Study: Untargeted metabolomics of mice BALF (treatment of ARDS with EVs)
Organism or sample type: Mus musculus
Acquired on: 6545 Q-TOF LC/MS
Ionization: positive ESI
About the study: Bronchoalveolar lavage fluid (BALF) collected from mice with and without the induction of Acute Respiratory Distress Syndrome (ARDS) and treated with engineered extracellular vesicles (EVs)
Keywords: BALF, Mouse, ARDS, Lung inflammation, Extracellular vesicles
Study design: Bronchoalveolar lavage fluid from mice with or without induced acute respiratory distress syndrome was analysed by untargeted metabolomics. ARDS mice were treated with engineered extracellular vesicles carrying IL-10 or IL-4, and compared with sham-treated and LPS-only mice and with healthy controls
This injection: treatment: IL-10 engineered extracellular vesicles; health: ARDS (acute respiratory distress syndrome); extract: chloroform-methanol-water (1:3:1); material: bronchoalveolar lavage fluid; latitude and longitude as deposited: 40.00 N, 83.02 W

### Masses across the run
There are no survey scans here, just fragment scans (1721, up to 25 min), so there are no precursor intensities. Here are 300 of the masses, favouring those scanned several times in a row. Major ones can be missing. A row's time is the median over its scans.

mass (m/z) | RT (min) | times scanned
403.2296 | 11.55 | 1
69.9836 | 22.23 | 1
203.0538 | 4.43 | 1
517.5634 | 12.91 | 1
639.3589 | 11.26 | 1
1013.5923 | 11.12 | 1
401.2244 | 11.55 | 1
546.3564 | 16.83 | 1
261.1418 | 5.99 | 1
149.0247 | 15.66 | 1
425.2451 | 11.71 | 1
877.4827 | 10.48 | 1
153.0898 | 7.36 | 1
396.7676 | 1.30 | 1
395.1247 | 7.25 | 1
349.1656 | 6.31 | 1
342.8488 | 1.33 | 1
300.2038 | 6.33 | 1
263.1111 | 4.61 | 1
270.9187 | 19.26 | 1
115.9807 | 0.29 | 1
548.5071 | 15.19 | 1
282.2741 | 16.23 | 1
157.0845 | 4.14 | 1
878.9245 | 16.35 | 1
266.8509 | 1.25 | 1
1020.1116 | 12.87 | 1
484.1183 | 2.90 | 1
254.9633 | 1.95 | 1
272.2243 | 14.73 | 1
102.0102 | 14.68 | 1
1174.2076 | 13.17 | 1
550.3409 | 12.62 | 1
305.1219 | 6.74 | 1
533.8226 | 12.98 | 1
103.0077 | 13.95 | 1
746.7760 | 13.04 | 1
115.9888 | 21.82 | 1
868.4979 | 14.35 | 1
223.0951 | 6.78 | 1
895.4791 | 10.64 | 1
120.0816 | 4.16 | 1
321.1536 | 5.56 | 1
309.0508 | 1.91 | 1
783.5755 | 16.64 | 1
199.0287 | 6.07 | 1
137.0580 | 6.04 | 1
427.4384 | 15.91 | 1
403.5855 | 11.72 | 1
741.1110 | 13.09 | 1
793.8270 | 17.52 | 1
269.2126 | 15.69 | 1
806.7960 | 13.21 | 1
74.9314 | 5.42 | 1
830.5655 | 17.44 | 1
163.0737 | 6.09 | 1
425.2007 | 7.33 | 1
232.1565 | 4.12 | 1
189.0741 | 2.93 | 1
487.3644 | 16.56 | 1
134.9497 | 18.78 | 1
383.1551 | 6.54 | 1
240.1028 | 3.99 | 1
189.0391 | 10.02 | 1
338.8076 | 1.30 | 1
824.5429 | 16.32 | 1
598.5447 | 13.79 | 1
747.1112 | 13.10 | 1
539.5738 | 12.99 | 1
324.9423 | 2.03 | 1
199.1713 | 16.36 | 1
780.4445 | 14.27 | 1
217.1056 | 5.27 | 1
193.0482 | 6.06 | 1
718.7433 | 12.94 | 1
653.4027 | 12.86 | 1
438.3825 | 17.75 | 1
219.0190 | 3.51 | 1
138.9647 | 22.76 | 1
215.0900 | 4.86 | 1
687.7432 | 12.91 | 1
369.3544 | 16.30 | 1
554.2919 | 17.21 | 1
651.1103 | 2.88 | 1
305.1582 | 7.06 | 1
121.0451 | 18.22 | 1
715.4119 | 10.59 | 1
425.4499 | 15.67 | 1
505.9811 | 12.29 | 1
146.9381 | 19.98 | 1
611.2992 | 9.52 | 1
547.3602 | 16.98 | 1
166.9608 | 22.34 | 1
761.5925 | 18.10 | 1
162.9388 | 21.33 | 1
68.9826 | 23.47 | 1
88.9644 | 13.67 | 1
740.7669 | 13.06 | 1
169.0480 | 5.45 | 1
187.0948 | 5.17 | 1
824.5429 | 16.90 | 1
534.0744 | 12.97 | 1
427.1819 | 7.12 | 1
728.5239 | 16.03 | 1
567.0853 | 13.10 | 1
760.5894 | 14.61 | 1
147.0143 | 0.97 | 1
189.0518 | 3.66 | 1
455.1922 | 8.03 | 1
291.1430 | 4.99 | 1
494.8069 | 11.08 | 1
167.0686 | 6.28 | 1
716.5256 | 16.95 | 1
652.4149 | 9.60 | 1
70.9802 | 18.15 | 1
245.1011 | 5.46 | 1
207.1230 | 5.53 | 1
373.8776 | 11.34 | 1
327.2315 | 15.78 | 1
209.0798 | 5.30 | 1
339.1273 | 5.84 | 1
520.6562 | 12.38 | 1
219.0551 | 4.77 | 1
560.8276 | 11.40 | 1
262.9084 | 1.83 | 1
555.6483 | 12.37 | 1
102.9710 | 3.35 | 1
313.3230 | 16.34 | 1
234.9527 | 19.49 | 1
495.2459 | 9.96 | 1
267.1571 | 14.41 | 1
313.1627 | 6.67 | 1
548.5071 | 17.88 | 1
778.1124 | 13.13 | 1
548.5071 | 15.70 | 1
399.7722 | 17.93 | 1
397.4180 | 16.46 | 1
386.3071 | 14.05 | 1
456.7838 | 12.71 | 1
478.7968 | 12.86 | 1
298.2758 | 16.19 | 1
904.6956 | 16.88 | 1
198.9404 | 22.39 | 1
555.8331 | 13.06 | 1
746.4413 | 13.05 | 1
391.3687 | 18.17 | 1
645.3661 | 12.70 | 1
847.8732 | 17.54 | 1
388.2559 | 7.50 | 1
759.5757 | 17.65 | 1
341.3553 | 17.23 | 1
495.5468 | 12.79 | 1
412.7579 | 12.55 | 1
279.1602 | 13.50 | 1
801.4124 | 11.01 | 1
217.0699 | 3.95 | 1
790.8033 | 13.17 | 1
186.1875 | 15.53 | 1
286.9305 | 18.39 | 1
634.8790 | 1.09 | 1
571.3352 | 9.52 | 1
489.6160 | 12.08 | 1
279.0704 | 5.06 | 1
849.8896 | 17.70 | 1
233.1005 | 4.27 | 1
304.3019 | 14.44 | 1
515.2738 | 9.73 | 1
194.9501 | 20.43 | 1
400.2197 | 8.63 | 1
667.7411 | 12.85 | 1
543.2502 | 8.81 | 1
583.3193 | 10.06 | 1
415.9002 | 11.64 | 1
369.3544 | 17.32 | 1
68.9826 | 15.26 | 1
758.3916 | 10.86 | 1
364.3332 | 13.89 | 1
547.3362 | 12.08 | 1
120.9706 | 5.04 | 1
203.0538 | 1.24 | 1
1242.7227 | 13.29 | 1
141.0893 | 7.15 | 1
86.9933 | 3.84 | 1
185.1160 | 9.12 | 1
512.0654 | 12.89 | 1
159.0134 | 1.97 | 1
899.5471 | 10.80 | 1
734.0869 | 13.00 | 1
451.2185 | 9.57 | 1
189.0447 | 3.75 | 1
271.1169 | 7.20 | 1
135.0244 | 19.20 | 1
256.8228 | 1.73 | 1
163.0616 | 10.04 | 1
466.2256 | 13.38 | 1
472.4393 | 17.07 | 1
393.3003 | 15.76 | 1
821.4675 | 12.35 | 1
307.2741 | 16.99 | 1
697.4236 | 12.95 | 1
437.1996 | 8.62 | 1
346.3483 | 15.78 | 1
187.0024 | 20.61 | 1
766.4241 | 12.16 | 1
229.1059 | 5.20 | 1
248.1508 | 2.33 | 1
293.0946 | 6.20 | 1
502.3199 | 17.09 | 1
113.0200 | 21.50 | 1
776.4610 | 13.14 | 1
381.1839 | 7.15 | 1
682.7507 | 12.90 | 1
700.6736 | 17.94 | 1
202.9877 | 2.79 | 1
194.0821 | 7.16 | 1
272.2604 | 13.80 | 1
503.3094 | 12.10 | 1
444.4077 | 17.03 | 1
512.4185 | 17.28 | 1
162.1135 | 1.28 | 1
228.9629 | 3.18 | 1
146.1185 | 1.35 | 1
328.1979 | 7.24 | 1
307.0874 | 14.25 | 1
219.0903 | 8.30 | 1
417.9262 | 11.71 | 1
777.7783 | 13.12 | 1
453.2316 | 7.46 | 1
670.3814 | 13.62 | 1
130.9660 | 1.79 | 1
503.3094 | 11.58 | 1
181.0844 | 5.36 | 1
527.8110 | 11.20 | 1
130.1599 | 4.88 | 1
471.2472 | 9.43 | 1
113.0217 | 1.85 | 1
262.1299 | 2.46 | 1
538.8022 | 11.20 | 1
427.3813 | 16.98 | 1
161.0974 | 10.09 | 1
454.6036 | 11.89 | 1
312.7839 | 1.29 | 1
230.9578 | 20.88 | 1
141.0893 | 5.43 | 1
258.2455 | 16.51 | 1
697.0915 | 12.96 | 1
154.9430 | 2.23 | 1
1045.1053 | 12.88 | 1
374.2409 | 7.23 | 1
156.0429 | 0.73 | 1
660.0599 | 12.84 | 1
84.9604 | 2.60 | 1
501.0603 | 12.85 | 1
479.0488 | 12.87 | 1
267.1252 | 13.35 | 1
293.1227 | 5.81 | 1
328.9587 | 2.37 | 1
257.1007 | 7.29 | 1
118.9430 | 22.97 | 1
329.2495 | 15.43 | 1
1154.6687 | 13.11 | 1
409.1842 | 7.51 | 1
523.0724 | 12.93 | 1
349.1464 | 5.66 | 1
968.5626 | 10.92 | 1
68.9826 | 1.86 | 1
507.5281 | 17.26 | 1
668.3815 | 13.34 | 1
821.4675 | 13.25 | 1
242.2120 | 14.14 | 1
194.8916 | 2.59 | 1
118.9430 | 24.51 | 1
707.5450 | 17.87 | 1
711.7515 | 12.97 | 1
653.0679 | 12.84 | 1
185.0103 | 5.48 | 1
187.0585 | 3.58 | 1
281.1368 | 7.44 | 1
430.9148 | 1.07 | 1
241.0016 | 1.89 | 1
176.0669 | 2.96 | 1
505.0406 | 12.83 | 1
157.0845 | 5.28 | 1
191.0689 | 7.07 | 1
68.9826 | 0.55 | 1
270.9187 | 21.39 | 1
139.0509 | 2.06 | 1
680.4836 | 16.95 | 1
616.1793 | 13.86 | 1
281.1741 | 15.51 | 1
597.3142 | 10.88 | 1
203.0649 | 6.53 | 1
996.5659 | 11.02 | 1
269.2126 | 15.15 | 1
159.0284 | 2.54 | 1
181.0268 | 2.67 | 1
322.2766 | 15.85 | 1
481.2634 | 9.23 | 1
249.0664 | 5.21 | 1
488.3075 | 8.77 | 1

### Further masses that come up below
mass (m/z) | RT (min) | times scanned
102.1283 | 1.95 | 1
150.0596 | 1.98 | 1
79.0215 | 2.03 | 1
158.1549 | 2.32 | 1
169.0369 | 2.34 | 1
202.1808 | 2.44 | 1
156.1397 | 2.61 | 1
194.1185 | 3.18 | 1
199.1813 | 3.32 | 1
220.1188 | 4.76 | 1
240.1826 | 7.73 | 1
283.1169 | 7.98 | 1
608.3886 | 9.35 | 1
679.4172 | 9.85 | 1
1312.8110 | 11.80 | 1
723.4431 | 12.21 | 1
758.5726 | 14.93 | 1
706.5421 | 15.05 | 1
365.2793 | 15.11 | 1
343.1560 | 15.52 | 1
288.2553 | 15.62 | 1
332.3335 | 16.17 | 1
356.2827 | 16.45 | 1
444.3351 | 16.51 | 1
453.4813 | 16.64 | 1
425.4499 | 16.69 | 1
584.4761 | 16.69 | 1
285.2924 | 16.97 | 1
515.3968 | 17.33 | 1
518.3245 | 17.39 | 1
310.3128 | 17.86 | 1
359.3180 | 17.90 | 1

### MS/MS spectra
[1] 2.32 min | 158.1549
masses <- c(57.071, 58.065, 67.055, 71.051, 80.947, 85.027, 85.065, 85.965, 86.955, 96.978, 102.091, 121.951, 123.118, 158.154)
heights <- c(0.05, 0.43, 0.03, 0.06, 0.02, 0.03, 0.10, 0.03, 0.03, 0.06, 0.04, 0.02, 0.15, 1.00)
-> [M+H]+ of C9H19NO, probably 2,2,6,6-Tetramethyl-4-piperidinol, CC1(C)CC(O)CC(C)(C)N1.
Peaks:
  m/z 57.071 C4H9+
  m/z 58.065 C3H8N+
  m/z 67.055 C5H7+
  m/z 85.065 C5H9O+ (loss of C4H11N)
  m/z 102.091 C5H12NO+ (loss of C4H8)
  m/z 123.118 C9H15+ (loss of H2O + NH3)
  m/z 158.154 precursor
Ranked candidates for C9H19NO [M+H]+:
  2,2,6,6-Tetramethyl-4-piperidinol, CC1(C)CC(O)CC(C)(C)N1: 0.74
  not listed: 0.26

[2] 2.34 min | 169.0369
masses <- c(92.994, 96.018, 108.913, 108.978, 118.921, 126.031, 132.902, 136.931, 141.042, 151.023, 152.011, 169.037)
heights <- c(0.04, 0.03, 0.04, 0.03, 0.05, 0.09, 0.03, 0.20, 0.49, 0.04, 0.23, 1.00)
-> [M+H]+ of C5H4N4O3; best candidate, uncertain: Uric acid, O=c1[nH]c(=O)c2[nH]c(O)nc2[nH]1. This scan alone may not settle the call.
Peaks:
  m/z 126.031 C4H4N3O2+ (loss of HNCO)
  m/z 141.042 C4H5N4O2+ (loss of CO)
  m/z 169.037 precursor
Ranked candidates for C5H4N4O3 [M+H]+:
  Uric acid, O=c1[nH]c(=O)c2[nH]c(O)nc2[nH]1: 0.56
  not listed: 0.44

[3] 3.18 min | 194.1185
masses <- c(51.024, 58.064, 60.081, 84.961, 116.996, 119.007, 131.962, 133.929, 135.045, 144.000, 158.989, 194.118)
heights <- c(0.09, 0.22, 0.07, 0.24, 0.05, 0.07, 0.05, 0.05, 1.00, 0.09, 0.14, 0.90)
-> [M]+ of C11H16NO2; best candidate, uncertain: (4-carboxyphenyl)methyl-trimethylazanium, C[N+](C)(C)Cc1ccc(C(=O)O)cc1. This scan alone may not settle the call.
Peaks:
  m/z 51.024 C4H3+
  m/z 60.081 C3H10N+
  m/z 135.045 C8H7O2+ (loss of C3H9N)
  m/z 194.118 precursor
Ranked candidates for C11H16NO2 [M]+:
  (4-carboxyphenyl)methyl-trimethylazanium, C[N+](C)(C)Cc1ccc(C(=O)O)cc1: 0.53
  (3-carboxyphenyl)methyl-trimethylazanium, C[N+](C)(C)Cc1cccc(C(=O)O)c1: 0.06
  not listed: 0.41

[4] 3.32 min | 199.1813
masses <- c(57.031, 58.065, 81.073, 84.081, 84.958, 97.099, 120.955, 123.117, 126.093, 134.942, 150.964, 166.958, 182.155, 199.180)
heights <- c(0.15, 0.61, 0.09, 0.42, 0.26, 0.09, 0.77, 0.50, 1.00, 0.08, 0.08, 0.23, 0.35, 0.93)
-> [M+H]+ of C11H22N2O; best candidate, uncertain: N-(2,2,6,6-tetramethylpiperidin-4-yl)acetamide, CC(=O)NC1CC(C)(C)NC(C)(C)C1.
Peaks:
  m/z 58.065 C3H8N+
  m/z 84.081 C5H10N+
  m/z 123.117 C9H15+ (loss of C2H8N2O)
  m/z 126.093 C7H12NO+ (loss of C4H11N)
  m/z 182.155 C11H20NO+ (loss of NH3)
  m/z 199.180 precursor
Ranked candidates for C11H22N2O [M+H]+:
  N-(2,2,6,6-tetramethylpiperidin-4-yl)acetamide, CC(=O)NC1CC(C)(C)NC(C)(C)C1: 0.54
  not listed: 0.46

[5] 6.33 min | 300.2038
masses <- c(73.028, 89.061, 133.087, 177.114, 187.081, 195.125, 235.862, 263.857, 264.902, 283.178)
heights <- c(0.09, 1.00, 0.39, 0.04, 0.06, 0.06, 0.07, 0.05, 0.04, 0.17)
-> [M+NH4]+ of C12H26O7: Hexaethylene glycol, OCCOCCOCCOCCOCCOCCO. Class: Organooxygen compounds.
Peaks:
  m/z 73.028 C3H5O2+
  m/z 89.061 C4H9O2+ from *CCOCCO
  m/z 133.087 C6H13O3+ from *CCOCCOCCO
Ranked candidates for C12H26O7 [M+NH4]+:
  Hexaethylene glycol, OCCOCCOCCOCCOCCOCCO: 0.90
  not listed: 0.10

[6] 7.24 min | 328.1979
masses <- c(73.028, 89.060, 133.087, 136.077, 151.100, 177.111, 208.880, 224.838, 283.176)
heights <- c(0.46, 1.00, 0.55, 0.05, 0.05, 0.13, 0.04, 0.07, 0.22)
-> [M+NH4]+ of C13H26O8, probably O=COCCOCCOCCOCCOCCOCCO.
Peaks:
  m/z 73.028 C3H5O2+
  m/z 89.060 C4H9O2+ from *CCOCCO
  m/z 133.087 C6H13O3+ from *CCOCCOCCO
  m/z 283.176 C12H27O7+ (loss of CH3NO)
Ranked candidates for C13H26O8 [M+NH4]+:
  O=COCCOCCOCCOCCOCCOCCO: 0.73
  not listed: 0.27

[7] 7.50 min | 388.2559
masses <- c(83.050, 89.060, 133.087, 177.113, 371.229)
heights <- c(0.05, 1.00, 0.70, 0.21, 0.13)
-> [M+NH4]+ of C16H34O9, probably Octaethylene glycol, OCCOCCOCCOCCOCCOCCOCCOCCO. Class: Organooxygen compounds.
Peaks:
  m/z 83.050 C5H7O+
  m/z 89.060 C4H9O2+ from *CCOCCO
  m/z 133.087 C6H13O3+ from *CCOCCOCCO
  m/z 177.113 C8H17O4+ from *CCOCCOCCOCCO
  m/z 371.229 C16H35O9+ (loss of NH3)
Ranked candidates for C16H34O9 [M+NH4]+:
  Octaethylene glycol, OCCOCCOCCOCCOCCOCCOCCOCCO: 0.89
  not listed: 0.11

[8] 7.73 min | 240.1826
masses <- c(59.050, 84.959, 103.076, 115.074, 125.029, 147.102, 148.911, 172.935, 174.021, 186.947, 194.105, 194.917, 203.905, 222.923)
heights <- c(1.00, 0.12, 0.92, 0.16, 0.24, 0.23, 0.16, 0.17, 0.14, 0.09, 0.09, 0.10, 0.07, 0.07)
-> [M+NH4]+ of C10H22O5: Tetraglyme, COCCOCCOCCOCCOC. This scan alone may not settle the call.
Peaks:
  m/z 59.050 C3H7O+
  m/z 103.076 C5H11O2+ from *CCOCCOC
  m/z 147.102 C7H15O3+ from *CCOCCOCCOC
Ranked candidates for C10H22O5 [M+NH4]+:
  Tetraglyme, COCCOCCOCCOCCOC: 0.92
  not listed: 0.08

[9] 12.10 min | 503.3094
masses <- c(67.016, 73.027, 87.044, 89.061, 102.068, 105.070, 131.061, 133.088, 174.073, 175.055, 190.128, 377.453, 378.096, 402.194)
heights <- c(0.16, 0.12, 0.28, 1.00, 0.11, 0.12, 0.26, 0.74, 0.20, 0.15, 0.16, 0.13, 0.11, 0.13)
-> [M+H]+ of C22H46O12, probably undecaethylene glycol, OCCOCCOCCOCCOCCOCCOCCOCCOCCOCCOCCO.
Peaks:
  m/z 87.044 C4H7O2+
  m/z 89.061 C4H9O2+ from *CCOCCO
  m/z 105.070 C8H9+
  m/z 133.088 C6H13O3+ from *CCOCCOCCO
Ranked candidates for C22H46O12 [M+H]+:
  undecaethylene glycol, OCCOCCOCCOCCOCCOCCOCCOCCOCCOCCOCCO: 0.83
  not listed: 0.17

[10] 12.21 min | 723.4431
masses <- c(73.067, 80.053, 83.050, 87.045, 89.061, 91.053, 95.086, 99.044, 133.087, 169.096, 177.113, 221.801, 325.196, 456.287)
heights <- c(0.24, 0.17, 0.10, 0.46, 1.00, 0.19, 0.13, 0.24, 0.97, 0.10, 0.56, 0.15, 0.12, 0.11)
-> [M+H]+ of C32H66O17: HO-PEG16-OH, OCCOCCOCCOCCOCCOCCOCCOCCOCCOCCOCCOCCOCCOCCOCCOCCO. Class: Organooxygen compounds.
Peaks:
  m/z 83.050 C5H7O+
  m/z 87.045 C4H7O2+
  m/z 89.061 C4H9O2+ from *CCOCCO
  m/z 95.086 C7H11+
  m/z 99.044 C5H7O2+
  m/z 133.087 C6H13O3+ from *CCOCCOCCO
  m/z 177.113 C8H17O4+ from *CCOCCOCCOCCO
  m/z 325.196 C25H25+
Ranked candidates for C32H66O17 [M+H]+:
  HO-PEG16-OH, OCCOCCOCCOCCOCCOCCOCCOCCOCCOCCOCCOCCOCCOCCOCCOCCO: 1.00
  not listed: 0.00

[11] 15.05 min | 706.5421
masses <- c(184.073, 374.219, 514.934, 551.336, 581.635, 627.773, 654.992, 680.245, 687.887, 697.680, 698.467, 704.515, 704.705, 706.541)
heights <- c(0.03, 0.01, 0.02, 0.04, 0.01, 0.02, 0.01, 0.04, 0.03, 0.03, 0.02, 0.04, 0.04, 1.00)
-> phosphatidylcholine; PC 30:0; C38H76NO8P; [M+H]+.
Peaks:
  m/z 184.073 C5H15NO4P+
  m/z 706.541 precursor

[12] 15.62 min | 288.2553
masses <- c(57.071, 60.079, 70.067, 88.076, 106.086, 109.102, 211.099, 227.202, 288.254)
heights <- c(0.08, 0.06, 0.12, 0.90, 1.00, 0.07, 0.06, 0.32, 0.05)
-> Level 2: Lauryl diethanolamide | C16H33NO3 | [M+H]+ | CCCCCCCCCCCC(=O)N(CCO)CCO Chain isomers are possible.
Peaks:
  m/z 57.071 C4H9+
  m/z 88.076 C4H10NO+
  m/z 106.086 C4H12NO2+
  m/z 109.102 C8H13+
  m/z 227.202 C14H27O2+ (loss of C2H7NO)
  m/z 288.254 precursor

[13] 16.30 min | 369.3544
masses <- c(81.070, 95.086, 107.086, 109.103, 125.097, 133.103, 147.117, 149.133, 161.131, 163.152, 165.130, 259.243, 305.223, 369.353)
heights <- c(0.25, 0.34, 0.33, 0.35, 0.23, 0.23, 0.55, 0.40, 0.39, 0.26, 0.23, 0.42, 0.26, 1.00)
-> [M+H-H2O]+ of C27H46O; a weak lead is Cholesterol, CC(C)CCCC(C)C1CCC2C3CC=C4CC(O)CCC4(C)C3CCC12C or something close to it.

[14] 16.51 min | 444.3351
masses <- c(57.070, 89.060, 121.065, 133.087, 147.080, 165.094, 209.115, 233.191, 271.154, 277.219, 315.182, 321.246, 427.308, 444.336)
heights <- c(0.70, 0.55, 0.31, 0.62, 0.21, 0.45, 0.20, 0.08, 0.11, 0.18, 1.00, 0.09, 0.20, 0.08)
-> [M+NH4]+ of C24H42O6, probably CC(C)(C)CC(C)(C)c1ccc(OCCOCCOCCOCCOCCO)cc1. Class: Benzene and substituted derivatives.
Peaks:
  m/z 57.070 C4H9+ from *C(C)(C)C
  m/z 121.065 C8H9O+
  m/z 233.191 C16H25O+ from *CCOc1ccc(C(C)(C)CC(C)(C)C)cc1
  m/z 271.154 C14H23O5+
  m/z 315.182 C16H27O6+ from *c1ccc(OCCOCCOCCOCCOCCO)cc1
  m/z 427.308 C24H43O6+ (loss of NH3)
  m/z 444.336 precursor
Ranked candidates for C24H42O6 [M+NH4]+:
  CC(C)(C)CC(C)(C)c1ccc(OCCOCCOCCOCCOCCO)cc1: 0.76
  not listed: 0.24

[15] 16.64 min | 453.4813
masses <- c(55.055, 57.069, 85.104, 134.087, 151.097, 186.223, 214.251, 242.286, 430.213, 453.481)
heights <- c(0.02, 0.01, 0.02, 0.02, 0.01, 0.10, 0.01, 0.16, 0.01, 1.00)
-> [M+H]+ of C29H60N2O; probably 1-dodecyl-3-hexadecylurea, CCCCCCCCCCCCCCCCNC(=O)NCCCCCCCCCCCC or a near isomer. Class: Organic carbonic acids and derivatives. This scan alone may not settle the call.
Peaks:
  m/z 55.055 C4H7+
  m/z 57.069 C4H9+
  m/z 186.223 C12H28N+
  m/z 242.286 C16H36N+
  m/z 453.481 precursor

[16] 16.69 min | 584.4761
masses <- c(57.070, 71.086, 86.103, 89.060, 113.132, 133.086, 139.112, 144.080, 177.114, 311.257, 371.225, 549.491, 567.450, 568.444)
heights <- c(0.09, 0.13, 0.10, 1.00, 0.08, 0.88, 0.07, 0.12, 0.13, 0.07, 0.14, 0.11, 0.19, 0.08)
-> [M+NH4]+ of C30H62O9; a weak lead is CCCCCCCCCCCCCCOCCOCCOCCOCCOCCOCCOCCOCCO or something close to it. Class: Organooxygen compounds.
Peaks:
  m/z 57.070 C4H9+
  m/z 71.086 C5H11+
  m/z 89.060 C4H9O2+
  m/z 133.086 C6H13O3+
  m/z 139.112 C9H15O+
  m/z 177.114 C8H17O4+
  m/z 567.450 C30H63O9+ (loss of NH3)
  m/z 568.444 C29H62NO9+ (loss of CH4)

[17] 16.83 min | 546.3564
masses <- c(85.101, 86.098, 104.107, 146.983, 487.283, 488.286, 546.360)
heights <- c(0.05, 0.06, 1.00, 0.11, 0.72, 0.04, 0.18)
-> [M+Na]+ of LPC 18:0, C26H54NO7P; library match, given at the level the spectrum supports.
Peaks:
  m/z 86.098 C5H12N+
  m/z 104.107 C5H14NO+
  m/z 146.983 C2H5NaO4P+
  m/z 487.283 C23H45NaO7P+ (loss of C3H9N)
  m/z 546.360 precursor

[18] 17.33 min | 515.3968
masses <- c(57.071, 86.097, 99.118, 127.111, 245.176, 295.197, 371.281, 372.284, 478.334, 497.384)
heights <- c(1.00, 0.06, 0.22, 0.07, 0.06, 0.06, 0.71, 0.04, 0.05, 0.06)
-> [M+H]+ of C29H54O7; a weak lead is CCCCC(CC)C(=O)OCC(CO)(COC(=O)C(CC)CCCC)COC(=O)C(CC)CCCC or something close to it. Class: Fatty Acyls.
Peaks:
  m/z 57.071 C4H9+
  m/z 99.118 C7H15+
  m/z 245.176 C13H25O4+
  m/z 371.281 C21H39O5+
Ranked candidates for C29H54O7 [M+H]+:
  CCCCC(CC)C(=O)OCC(CO)(COC(=O)C(CC)CCCC)COC(=O)C(CC)CCCC: 0.28
  CCCC(CCC)C(=O)OCC(CO)(COC(=O)C(CCC)CCC)COC(=O)C(CCC)CCC (in silico): 0.08
  not listed: 0.64

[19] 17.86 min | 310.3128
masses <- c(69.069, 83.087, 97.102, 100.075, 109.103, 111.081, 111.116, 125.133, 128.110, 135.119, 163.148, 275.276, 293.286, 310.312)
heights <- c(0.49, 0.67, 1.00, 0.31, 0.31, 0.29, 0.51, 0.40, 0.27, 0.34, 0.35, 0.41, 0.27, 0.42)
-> Probably FA 20:1 amide, C20H39NO, as [M+H]+.
Peaks:
  m/z 83.087 C6H11+
  m/z 97.102 C7H13+
  m/z 109.103 C8H13+
  m/z 111.081 C7H11O+
  m/z 125.133 C9H17+
  m/z 163.148 C12H19+
  m/z 293.286 C20H37O+ (loss of NH3)
  m/z 310.312 precursor

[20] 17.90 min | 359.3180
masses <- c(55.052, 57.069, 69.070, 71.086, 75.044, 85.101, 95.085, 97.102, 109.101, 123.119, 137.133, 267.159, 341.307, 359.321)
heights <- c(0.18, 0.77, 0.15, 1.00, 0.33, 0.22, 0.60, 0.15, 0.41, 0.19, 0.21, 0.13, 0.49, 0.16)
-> A weak lead: MG 18:0, C21H42O4, [M+H]+.
Peaks:
  m/z 57.069 C4H9+
  m/z 69.070 C5H9+
  m/z 71.086 C5H11+
  m/z 75.044 C3H7O2+
  m/z 85.101 C6H13+
  m/z 97.102 C7H13+
  m/z 109.101 C8H13+
  m/z 137.133 C10H17+
  m/z 341.307 C21H41O3+ (loss of H2O)
  m/z 359.321 precursor

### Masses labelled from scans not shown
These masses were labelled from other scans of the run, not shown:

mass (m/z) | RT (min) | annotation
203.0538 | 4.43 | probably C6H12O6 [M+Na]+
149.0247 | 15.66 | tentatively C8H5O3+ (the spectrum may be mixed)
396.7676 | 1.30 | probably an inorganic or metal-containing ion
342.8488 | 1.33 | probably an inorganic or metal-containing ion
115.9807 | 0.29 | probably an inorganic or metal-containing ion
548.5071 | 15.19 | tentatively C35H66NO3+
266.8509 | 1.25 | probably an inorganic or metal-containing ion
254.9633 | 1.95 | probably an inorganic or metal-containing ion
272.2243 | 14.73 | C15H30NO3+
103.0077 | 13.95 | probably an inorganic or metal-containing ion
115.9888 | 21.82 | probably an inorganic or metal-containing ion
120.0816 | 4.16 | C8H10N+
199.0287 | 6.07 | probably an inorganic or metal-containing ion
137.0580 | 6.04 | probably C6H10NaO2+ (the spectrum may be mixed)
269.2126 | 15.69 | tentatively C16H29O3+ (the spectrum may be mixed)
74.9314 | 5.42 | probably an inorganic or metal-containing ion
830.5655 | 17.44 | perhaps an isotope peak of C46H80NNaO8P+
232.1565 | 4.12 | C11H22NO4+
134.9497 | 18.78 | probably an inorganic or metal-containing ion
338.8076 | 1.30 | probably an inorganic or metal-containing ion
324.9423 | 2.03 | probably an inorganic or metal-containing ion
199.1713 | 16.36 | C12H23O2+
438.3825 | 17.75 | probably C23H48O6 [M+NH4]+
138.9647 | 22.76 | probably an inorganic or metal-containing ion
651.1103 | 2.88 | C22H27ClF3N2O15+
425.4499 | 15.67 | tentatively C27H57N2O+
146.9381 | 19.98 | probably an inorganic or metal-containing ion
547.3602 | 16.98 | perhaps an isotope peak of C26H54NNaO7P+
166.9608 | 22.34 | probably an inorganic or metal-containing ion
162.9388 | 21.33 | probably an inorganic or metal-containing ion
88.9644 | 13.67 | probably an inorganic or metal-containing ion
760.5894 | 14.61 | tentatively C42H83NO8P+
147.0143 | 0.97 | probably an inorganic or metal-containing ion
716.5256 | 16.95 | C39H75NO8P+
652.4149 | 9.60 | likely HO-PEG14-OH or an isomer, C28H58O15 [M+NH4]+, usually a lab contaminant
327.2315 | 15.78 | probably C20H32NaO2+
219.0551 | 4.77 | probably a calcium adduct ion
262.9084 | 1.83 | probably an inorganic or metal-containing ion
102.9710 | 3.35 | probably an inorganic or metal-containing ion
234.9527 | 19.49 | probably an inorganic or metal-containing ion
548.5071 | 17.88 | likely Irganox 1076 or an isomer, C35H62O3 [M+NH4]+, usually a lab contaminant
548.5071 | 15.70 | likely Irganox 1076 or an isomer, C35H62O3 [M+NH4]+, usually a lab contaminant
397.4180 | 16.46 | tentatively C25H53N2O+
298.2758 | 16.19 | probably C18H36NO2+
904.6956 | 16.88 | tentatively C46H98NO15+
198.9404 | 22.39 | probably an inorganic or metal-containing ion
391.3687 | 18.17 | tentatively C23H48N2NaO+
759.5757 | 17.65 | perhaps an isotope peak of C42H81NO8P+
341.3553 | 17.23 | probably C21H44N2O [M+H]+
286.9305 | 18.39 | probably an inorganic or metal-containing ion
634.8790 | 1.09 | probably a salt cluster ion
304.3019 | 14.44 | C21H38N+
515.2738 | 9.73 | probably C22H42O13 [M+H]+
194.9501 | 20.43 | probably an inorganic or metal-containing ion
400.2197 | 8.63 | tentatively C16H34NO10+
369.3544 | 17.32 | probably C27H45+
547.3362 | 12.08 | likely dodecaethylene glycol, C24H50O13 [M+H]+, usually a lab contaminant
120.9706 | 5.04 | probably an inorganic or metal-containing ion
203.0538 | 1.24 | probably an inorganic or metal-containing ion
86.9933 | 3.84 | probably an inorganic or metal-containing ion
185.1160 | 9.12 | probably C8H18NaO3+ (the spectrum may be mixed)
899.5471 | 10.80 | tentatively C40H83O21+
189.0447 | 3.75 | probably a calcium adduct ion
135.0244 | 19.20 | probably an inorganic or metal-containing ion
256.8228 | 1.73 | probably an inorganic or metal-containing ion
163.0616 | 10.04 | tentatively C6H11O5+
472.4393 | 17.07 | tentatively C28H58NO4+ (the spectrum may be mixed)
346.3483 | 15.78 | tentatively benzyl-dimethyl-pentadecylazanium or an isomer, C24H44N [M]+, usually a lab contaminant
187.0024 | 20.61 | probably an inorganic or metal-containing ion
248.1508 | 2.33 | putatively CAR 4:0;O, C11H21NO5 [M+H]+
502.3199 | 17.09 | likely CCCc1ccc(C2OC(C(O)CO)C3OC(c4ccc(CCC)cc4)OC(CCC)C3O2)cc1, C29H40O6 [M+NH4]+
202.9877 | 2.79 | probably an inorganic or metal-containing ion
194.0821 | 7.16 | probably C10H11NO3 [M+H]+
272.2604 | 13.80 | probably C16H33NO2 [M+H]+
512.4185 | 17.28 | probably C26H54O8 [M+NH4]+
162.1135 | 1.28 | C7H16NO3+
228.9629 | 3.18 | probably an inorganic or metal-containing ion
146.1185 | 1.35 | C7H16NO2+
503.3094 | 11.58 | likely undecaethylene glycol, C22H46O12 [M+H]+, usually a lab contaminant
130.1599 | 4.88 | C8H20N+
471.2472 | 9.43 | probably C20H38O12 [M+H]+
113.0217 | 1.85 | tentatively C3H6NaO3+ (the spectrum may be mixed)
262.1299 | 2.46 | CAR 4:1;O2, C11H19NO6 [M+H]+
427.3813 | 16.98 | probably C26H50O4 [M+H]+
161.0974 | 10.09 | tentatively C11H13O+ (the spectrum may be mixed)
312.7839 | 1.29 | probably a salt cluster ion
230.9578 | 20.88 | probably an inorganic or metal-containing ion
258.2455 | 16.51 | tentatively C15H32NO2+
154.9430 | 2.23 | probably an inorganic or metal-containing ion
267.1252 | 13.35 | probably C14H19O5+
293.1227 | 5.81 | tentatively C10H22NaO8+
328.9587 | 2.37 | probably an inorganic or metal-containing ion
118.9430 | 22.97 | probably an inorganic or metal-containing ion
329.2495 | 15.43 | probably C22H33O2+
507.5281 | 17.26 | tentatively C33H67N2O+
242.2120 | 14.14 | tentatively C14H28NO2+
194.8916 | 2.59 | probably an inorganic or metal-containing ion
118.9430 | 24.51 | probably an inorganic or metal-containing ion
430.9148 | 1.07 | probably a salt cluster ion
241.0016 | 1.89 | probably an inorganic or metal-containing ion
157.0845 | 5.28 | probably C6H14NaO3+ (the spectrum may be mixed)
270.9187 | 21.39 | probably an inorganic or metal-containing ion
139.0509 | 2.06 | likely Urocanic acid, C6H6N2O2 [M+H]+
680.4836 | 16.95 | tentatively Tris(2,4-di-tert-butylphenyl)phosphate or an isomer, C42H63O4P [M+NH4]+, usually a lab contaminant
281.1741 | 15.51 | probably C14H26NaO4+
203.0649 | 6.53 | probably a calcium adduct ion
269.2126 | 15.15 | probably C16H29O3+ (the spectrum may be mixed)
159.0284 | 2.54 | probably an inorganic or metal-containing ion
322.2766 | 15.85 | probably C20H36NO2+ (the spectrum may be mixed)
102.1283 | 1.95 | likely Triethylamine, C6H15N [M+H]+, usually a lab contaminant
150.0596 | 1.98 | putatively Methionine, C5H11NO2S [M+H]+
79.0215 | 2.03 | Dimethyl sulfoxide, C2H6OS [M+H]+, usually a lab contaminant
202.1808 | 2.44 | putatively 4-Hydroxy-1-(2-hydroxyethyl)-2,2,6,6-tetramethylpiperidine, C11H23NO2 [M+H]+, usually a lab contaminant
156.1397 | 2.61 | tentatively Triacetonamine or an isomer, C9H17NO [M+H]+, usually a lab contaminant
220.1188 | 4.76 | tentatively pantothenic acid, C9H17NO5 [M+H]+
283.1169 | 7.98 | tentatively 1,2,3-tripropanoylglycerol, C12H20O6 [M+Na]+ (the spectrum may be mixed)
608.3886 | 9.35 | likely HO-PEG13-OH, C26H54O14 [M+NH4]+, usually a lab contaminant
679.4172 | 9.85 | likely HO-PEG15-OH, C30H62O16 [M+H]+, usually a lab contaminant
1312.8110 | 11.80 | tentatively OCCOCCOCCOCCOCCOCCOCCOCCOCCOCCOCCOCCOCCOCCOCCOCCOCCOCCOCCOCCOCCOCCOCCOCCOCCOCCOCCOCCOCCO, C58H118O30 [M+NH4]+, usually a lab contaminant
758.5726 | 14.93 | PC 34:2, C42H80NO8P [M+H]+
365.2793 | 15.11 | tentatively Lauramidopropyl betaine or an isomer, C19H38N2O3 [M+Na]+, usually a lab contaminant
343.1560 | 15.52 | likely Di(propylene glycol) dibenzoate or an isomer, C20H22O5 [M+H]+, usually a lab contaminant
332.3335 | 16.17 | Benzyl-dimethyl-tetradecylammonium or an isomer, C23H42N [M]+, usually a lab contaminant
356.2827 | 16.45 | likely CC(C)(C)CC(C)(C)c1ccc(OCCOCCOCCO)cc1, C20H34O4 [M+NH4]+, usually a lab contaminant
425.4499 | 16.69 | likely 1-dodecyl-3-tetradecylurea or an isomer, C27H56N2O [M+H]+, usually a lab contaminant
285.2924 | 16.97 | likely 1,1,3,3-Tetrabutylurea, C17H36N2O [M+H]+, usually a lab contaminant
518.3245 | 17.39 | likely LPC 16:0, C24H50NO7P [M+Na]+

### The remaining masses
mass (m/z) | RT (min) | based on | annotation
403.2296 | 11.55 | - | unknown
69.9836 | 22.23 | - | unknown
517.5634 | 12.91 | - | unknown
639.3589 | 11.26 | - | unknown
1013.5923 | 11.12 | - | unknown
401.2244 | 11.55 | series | likely an ethoxylated polymer, one of a series with steps of C2H4O
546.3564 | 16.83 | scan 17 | putatively LPC 18:0, C26H54NO7P [M+Na]+
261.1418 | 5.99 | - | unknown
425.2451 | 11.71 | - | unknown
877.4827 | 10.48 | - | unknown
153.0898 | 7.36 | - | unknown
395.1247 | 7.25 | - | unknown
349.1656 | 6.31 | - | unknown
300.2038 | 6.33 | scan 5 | Hexaethylene glycol, C12H26O7 [M+NH4]+, usually a lab contaminant
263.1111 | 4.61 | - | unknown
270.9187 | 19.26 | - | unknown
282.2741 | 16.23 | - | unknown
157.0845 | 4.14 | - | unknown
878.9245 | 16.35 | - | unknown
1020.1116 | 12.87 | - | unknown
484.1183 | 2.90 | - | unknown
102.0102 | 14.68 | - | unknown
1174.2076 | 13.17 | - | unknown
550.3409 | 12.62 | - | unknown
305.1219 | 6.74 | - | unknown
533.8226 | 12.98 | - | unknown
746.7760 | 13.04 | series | likely an ethoxylated polymer, one of a series with steps of C2H4O
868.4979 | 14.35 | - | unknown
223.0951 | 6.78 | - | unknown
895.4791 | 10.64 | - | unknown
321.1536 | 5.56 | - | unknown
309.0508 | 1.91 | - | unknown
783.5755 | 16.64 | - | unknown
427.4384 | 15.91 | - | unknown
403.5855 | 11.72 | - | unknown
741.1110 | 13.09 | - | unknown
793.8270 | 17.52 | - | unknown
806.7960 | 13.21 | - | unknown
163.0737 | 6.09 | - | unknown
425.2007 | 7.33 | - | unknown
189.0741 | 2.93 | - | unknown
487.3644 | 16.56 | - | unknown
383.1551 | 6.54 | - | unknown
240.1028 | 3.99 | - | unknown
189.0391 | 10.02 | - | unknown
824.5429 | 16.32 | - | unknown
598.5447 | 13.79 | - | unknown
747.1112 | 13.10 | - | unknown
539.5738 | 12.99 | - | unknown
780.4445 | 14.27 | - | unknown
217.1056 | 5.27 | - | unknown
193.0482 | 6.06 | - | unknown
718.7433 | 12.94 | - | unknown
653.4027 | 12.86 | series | likely an ethoxylated polymer, one of a series with steps of C2H4O
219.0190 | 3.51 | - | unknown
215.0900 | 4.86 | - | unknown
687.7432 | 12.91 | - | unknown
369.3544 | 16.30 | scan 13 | tentatively Cholesterol or an isomer, C27H46O [M+H-H2O]+
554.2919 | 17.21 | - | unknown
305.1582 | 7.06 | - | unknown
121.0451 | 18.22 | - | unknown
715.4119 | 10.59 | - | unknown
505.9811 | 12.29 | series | likely an ethoxylated polymer, one of a series with steps of C2H4O
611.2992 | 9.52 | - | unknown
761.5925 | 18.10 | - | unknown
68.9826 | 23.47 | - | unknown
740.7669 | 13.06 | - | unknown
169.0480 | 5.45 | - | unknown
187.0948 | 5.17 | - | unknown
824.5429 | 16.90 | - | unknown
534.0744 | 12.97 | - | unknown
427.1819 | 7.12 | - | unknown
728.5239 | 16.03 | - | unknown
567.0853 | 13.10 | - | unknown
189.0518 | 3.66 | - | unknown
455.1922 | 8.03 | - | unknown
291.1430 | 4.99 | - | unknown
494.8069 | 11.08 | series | likely an ethoxylated polymer, one of a series with steps of C2H4O
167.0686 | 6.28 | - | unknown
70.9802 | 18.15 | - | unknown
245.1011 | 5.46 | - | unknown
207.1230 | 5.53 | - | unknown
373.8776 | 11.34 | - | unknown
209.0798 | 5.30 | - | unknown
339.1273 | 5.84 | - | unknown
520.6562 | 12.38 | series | likely an ethoxylated polymer, one of a series with steps of C2H4O
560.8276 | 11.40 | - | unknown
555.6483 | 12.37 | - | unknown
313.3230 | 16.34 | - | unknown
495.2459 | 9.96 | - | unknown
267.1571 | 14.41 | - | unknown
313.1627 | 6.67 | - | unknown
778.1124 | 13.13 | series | likely an ethoxylated polymer, one of a series with steps of C2H4O
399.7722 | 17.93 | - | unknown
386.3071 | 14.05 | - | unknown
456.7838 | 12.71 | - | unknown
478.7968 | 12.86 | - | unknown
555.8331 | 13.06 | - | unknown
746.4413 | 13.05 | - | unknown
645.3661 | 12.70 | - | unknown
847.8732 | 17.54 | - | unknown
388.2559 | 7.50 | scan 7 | likely Octaethylene glycol, C16H34O9 [M+NH4]+, usually a lab contaminant
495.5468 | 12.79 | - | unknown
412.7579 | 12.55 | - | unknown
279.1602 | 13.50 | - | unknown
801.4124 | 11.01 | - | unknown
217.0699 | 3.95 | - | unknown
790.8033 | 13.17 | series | likely an ethoxylated polymer, one of a series with steps of C2H4O
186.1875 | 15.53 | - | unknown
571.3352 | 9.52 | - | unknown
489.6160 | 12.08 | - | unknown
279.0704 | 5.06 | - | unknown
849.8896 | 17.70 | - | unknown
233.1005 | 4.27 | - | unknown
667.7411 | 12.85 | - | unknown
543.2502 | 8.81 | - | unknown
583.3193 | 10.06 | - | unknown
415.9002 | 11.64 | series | likely an ethoxylated polymer, one of a series with steps of C2H4O
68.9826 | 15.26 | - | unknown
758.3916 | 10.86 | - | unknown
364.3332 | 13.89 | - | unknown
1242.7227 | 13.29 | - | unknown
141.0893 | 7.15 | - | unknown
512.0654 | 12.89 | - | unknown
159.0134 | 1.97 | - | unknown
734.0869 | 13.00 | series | likely an ethoxylated polymer, one of a series with steps of C2H4O
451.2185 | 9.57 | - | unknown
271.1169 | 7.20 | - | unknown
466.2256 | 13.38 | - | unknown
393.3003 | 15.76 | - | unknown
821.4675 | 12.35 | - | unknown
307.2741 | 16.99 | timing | probably [M+Na]+ of the molecule that gives 285.2924 (likely 1,1,3,3-Tetrabutylurea), usually a lab contaminant
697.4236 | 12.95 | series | likely an ethoxylated polymer, one of a series with steps of C2H4O
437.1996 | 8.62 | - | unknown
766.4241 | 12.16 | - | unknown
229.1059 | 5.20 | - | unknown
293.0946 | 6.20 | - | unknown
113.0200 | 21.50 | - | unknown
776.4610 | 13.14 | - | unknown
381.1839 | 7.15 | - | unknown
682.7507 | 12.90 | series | likely an ethoxylated polymer, one of a series with steps of C2H4O
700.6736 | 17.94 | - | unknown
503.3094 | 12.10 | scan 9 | likely undecaethylene glycol, C22H46O12 [M+H]+, usually a lab contaminant
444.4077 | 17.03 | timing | probably [M+NH4]+ of the molecule that gives 427.3813 (C26H50O4)
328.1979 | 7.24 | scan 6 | likely O=COCCOCCOCCOCCOCCOCCO, C13H26O8 [M+NH4]+, usually a lab contaminant
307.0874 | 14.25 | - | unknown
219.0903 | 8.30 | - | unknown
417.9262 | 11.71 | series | likely an ethoxylated polymer, one of a series with steps of C2H4O
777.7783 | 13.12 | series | likely an ethoxylated polymer, one of a series with steps of C2H4O
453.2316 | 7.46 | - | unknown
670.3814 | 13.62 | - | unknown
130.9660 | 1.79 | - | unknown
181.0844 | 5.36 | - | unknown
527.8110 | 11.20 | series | likely an ethoxylated polymer, one of a series with steps of C2H4O
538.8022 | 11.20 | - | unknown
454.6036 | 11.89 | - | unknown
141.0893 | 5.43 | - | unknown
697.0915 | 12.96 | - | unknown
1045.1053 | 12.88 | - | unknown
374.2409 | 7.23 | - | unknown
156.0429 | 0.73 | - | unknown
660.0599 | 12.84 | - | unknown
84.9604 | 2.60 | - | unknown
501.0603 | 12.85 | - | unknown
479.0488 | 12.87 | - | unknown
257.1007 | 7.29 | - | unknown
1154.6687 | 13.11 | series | likely an ethoxylated polymer, one of a series with steps of C2H4O
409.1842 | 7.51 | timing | probably [M+K]+ of the molecule that gives 388.2559 (likely Octaethylene glycol), usually a lab contaminant
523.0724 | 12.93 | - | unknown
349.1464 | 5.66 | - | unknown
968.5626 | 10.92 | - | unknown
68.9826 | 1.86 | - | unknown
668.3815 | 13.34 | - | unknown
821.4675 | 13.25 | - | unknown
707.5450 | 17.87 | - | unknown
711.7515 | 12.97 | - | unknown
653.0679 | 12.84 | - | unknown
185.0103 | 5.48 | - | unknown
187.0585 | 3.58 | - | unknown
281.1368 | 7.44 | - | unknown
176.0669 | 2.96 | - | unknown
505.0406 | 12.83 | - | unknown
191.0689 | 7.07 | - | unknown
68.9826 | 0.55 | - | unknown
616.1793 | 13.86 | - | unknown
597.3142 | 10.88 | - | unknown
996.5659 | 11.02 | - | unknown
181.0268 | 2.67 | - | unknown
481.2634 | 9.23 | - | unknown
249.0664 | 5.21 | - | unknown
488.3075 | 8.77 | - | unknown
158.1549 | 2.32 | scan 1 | likely 2,2,6,6-Tetramethyl-4-piperidinol, C9H19NO [M+H]+, usually a lab contaminant
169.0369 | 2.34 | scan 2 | tentatively Uric acid, C5H4N4O3 [M+H]+
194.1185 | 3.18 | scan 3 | tentatively (4-carboxyphenyl)methyl-trimethylazanium, C11H16NO2 [M]+, usually a lab contaminant
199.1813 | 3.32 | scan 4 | tentatively N-(2,2,6,6-tetramethylpiperidin-4-yl)acetamide, C11H22N2O [M+H]+, usually a lab contaminant
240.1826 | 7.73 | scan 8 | likely Tetraglyme, C10H22O5 [M+NH4]+, usually a lab contaminant
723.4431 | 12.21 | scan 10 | HO-PEG16-OH, C32H66O17 [M+H]+, usually a lab contaminant
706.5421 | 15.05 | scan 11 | PC 30:0, C38H76NO8P [M+H]+
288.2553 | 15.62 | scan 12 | putatively Lauryl diethanolamide or an isomer, C16H33NO3 [M+H]+, usually a lab contaminant
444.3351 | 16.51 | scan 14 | likely CC(C)(C)CC(C)(C)c1ccc(OCCOCCOCCOCCOCCO)cc1, C24H42O6 [M+NH4]+, usually a lab contaminant
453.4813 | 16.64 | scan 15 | likely 1-dodecyl-3-hexadecylurea or an isomer, C29H60N2O [M+H]+, usually a lab contaminant
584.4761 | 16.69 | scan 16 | tentatively CCCCCCCCCCCCCCOCCOCCOCCOCCOCCOCCOCCOCCO or an isomer, C30H62O9 [M+NH4]+, usually a lab contaminant
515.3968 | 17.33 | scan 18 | tentatively CCCCC(CC)C(=O)OCC(CO)(COC(=O)C(CC)CCCC)COC(=O)C(CC)CCCC or an isomer, C29H54O7 [M+H]+, usually a lab contaminant
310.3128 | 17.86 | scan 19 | likely FA 20:1 amide, C20H39NO [M+H]+
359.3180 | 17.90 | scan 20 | tentatively MG 18:0, C21H42O4 [M+H]+

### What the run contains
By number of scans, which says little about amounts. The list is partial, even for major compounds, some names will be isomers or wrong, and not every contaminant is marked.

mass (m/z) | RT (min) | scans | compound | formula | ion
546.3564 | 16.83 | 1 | putatively LPC 18:0 | C26H54NO7P | [M+Na]+
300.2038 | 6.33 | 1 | Hexaethylene glycol, usually a lab contaminant | C12H26O7 | [M+NH4]+
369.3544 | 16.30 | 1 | tentatively Cholesterol or an isomer | C27H46O | [M+H-H2O]+
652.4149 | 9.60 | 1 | likely HO-PEG14-OH or an isomer, usually a lab contaminant | C28H58O15 | [M+NH4]+
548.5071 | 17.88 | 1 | likely Irganox 1076 or an isomer, usually a lab contaminant | C35H62O3 | [M+NH4]+
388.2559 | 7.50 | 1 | likely Octaethylene glycol, usually a lab contaminant | C16H34O9 | [M+NH4]+
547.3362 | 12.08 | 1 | likely dodecaethylene glycol, usually a lab contaminant | C24H50O13 | [M+H]+
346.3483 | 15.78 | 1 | tentatively benzyl-dimethyl-pentadecylazanium or an isomer, usually a lab contaminant | C24H44N | [M]+
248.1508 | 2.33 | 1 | putatively CAR 4:0;O | C11H21NO5 | [M+H]+
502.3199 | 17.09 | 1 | likely CCCc1ccc(C2OC(C(O)CO)C3OC(c4ccc(CCC)cc4)OC(CCC)C3O2)cc1 | C29H40O6 | [M+NH4]+
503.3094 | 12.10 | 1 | likely undecaethylene glycol, usually a lab contaminant | C22H46O12 | [M+H]+
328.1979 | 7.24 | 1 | likely O=COCCOCCOCCOCCOCCOCCO, usually a lab contaminant | C13H26O8 | [M+NH4]+
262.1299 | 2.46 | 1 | CAR 4:1;O2 | C11H19NO6 | [M+H]+
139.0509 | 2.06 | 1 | likely Urocanic acid | C6H6N2O2 | [M+H]+
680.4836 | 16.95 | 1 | tentatively Tris(2,4-di-tert-butylphenyl)phosphate or an isomer, usually a lab contaminant | C42H63O4P | [M+NH4]+
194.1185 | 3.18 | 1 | tentatively (4-carboxyphenyl)methyl-trimethylazanium, usually a lab contaminant | C11H16NO2 | [M]+
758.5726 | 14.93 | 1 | PC 34:2 | C42H80NO8P | [M+H]+
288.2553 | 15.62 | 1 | putatively Lauryl diethanolamide or an isomer, usually a lab contaminant | C16H33NO3 | [M+H]+
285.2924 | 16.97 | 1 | likely 1,1,3,3-Tetrabutylurea, usually a lab contaminant | C17H36N2O | [M+H]+
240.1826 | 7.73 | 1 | likely Tetraglyme, usually a lab contaminant | C10H22O5 | [M+NH4]+
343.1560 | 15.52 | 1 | likely Di(propylene glycol) dibenzoate or an isomer, usually a lab contaminant | C20H22O5 | [M+H]+
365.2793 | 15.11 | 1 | tentatively Lauramidopropyl betaine or an isomer, usually a lab contaminant | C19H38N2O3 | [M+Na]+
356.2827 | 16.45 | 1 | likely CC(C)(C)CC(C)(C)c1ccc(OCCOCCOCCO)cc1, usually a lab contaminant | C20H34O4 | [M+NH4]+
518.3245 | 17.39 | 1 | likely LPC 16:0 | C24H50NO7P | [M+Na]+
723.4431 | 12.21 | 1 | HO-PEG16-OH, usually a lab contaminant | C32H66O17 | [M+H]+
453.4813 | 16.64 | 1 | likely 1-dodecyl-3-hexadecylurea or an isomer, usually a lab contaminant | C29H60N2O | [M+H]+
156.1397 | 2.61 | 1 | tentatively Triacetonamine or an isomer, usually a lab contaminant | C9H17NO | [M+H]+
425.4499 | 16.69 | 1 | likely 1-dodecyl-3-tetradecylurea or an isomer, usually a lab contaminant | C27H56N2O | [M+H]+
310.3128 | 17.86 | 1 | likely FA 20:1 amide | C20H39NO | [M+H]+
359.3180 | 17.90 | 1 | tentatively MG 18:0 | C21H42O4 | [M+H]+
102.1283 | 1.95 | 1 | likely Triethylamine, usually a lab contaminant | C6H15N | [M+H]+
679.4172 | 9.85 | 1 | likely HO-PEG15-OH, usually a lab contaminant | C30H62O16 | [M+H]+
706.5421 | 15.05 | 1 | PC 30:0 | C38H76NO8P | [M+H]+
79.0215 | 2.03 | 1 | Dimethyl sulfoxide, usually a lab contaminant | C2H6OS | [M+H]+
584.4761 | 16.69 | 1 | tentatively CCCCCCCCCCCCCCOCCOCCOCCOCCOCCOCCOCCOCCO or an isomer, usually a lab contaminant | C30H62O9 | [M+NH4]+
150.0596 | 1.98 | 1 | putatively Methionine | C5H11NO2S | [M+H]+
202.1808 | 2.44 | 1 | putatively 4-Hydroxy-1-(2-hydroxyethyl)-2,2,6,6-tetramethylpiperidine, usually a lab contaminant | C11H23NO2 | [M+H]+
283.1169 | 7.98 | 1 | tentatively 1,2,3-tripropanoylglycerol (the spectrum may be mixed) | C12H20O6 | [M+Na]+
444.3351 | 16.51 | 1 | likely CC(C)(C)CC(C)(C)c1ccc(OCCOCCOCCOCCOCCO)cc1, usually a lab contaminant | C24H42O6 | [M+NH4]+
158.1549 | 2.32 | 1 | likely 2,2,6,6-Tetramethyl-4-piperidinol, usually a lab contaminant | C9H19NO | [M+H]+
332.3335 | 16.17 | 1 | Benzyl-dimethyl-tetradecylammonium or an isomer, usually a lab contaminant | C23H42N | [M]+
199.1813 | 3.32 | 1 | tentatively N-(2,2,6,6-tetramethylpiperidin-4-yl)acetamide, usually a lab contaminant | C11H22N2O | [M+H]+
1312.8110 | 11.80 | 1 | tentatively OCCOCCOCCOCCOCCOCCOCCOCCOCCOCCOCCOCCOCCOCCOCCOCCOCCOCCOCCOCCOCCOCCOCCOCCOCCOCCOCCOCCOCCO, usually a lab contaminant | C58H118O30 | [M+NH4]+
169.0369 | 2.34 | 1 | tentatively Uric acid | C5H4N4O3 | [M+H]+
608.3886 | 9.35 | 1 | likely HO-PEG13-OH, usually a lab contaminant | C26H54O14 | [M+NH4]+
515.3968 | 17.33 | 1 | tentatively CCCCC(CC)C(=O)OCC(CO)(COC(=O)C(CC)CCCC)COC(=O)C(CC)CCCC or an isomer, usually a lab contaminant | C29H54O7 | [M+H]+
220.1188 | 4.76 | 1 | tentatively pantothenic acid | C9H17NO5 | [M+H]+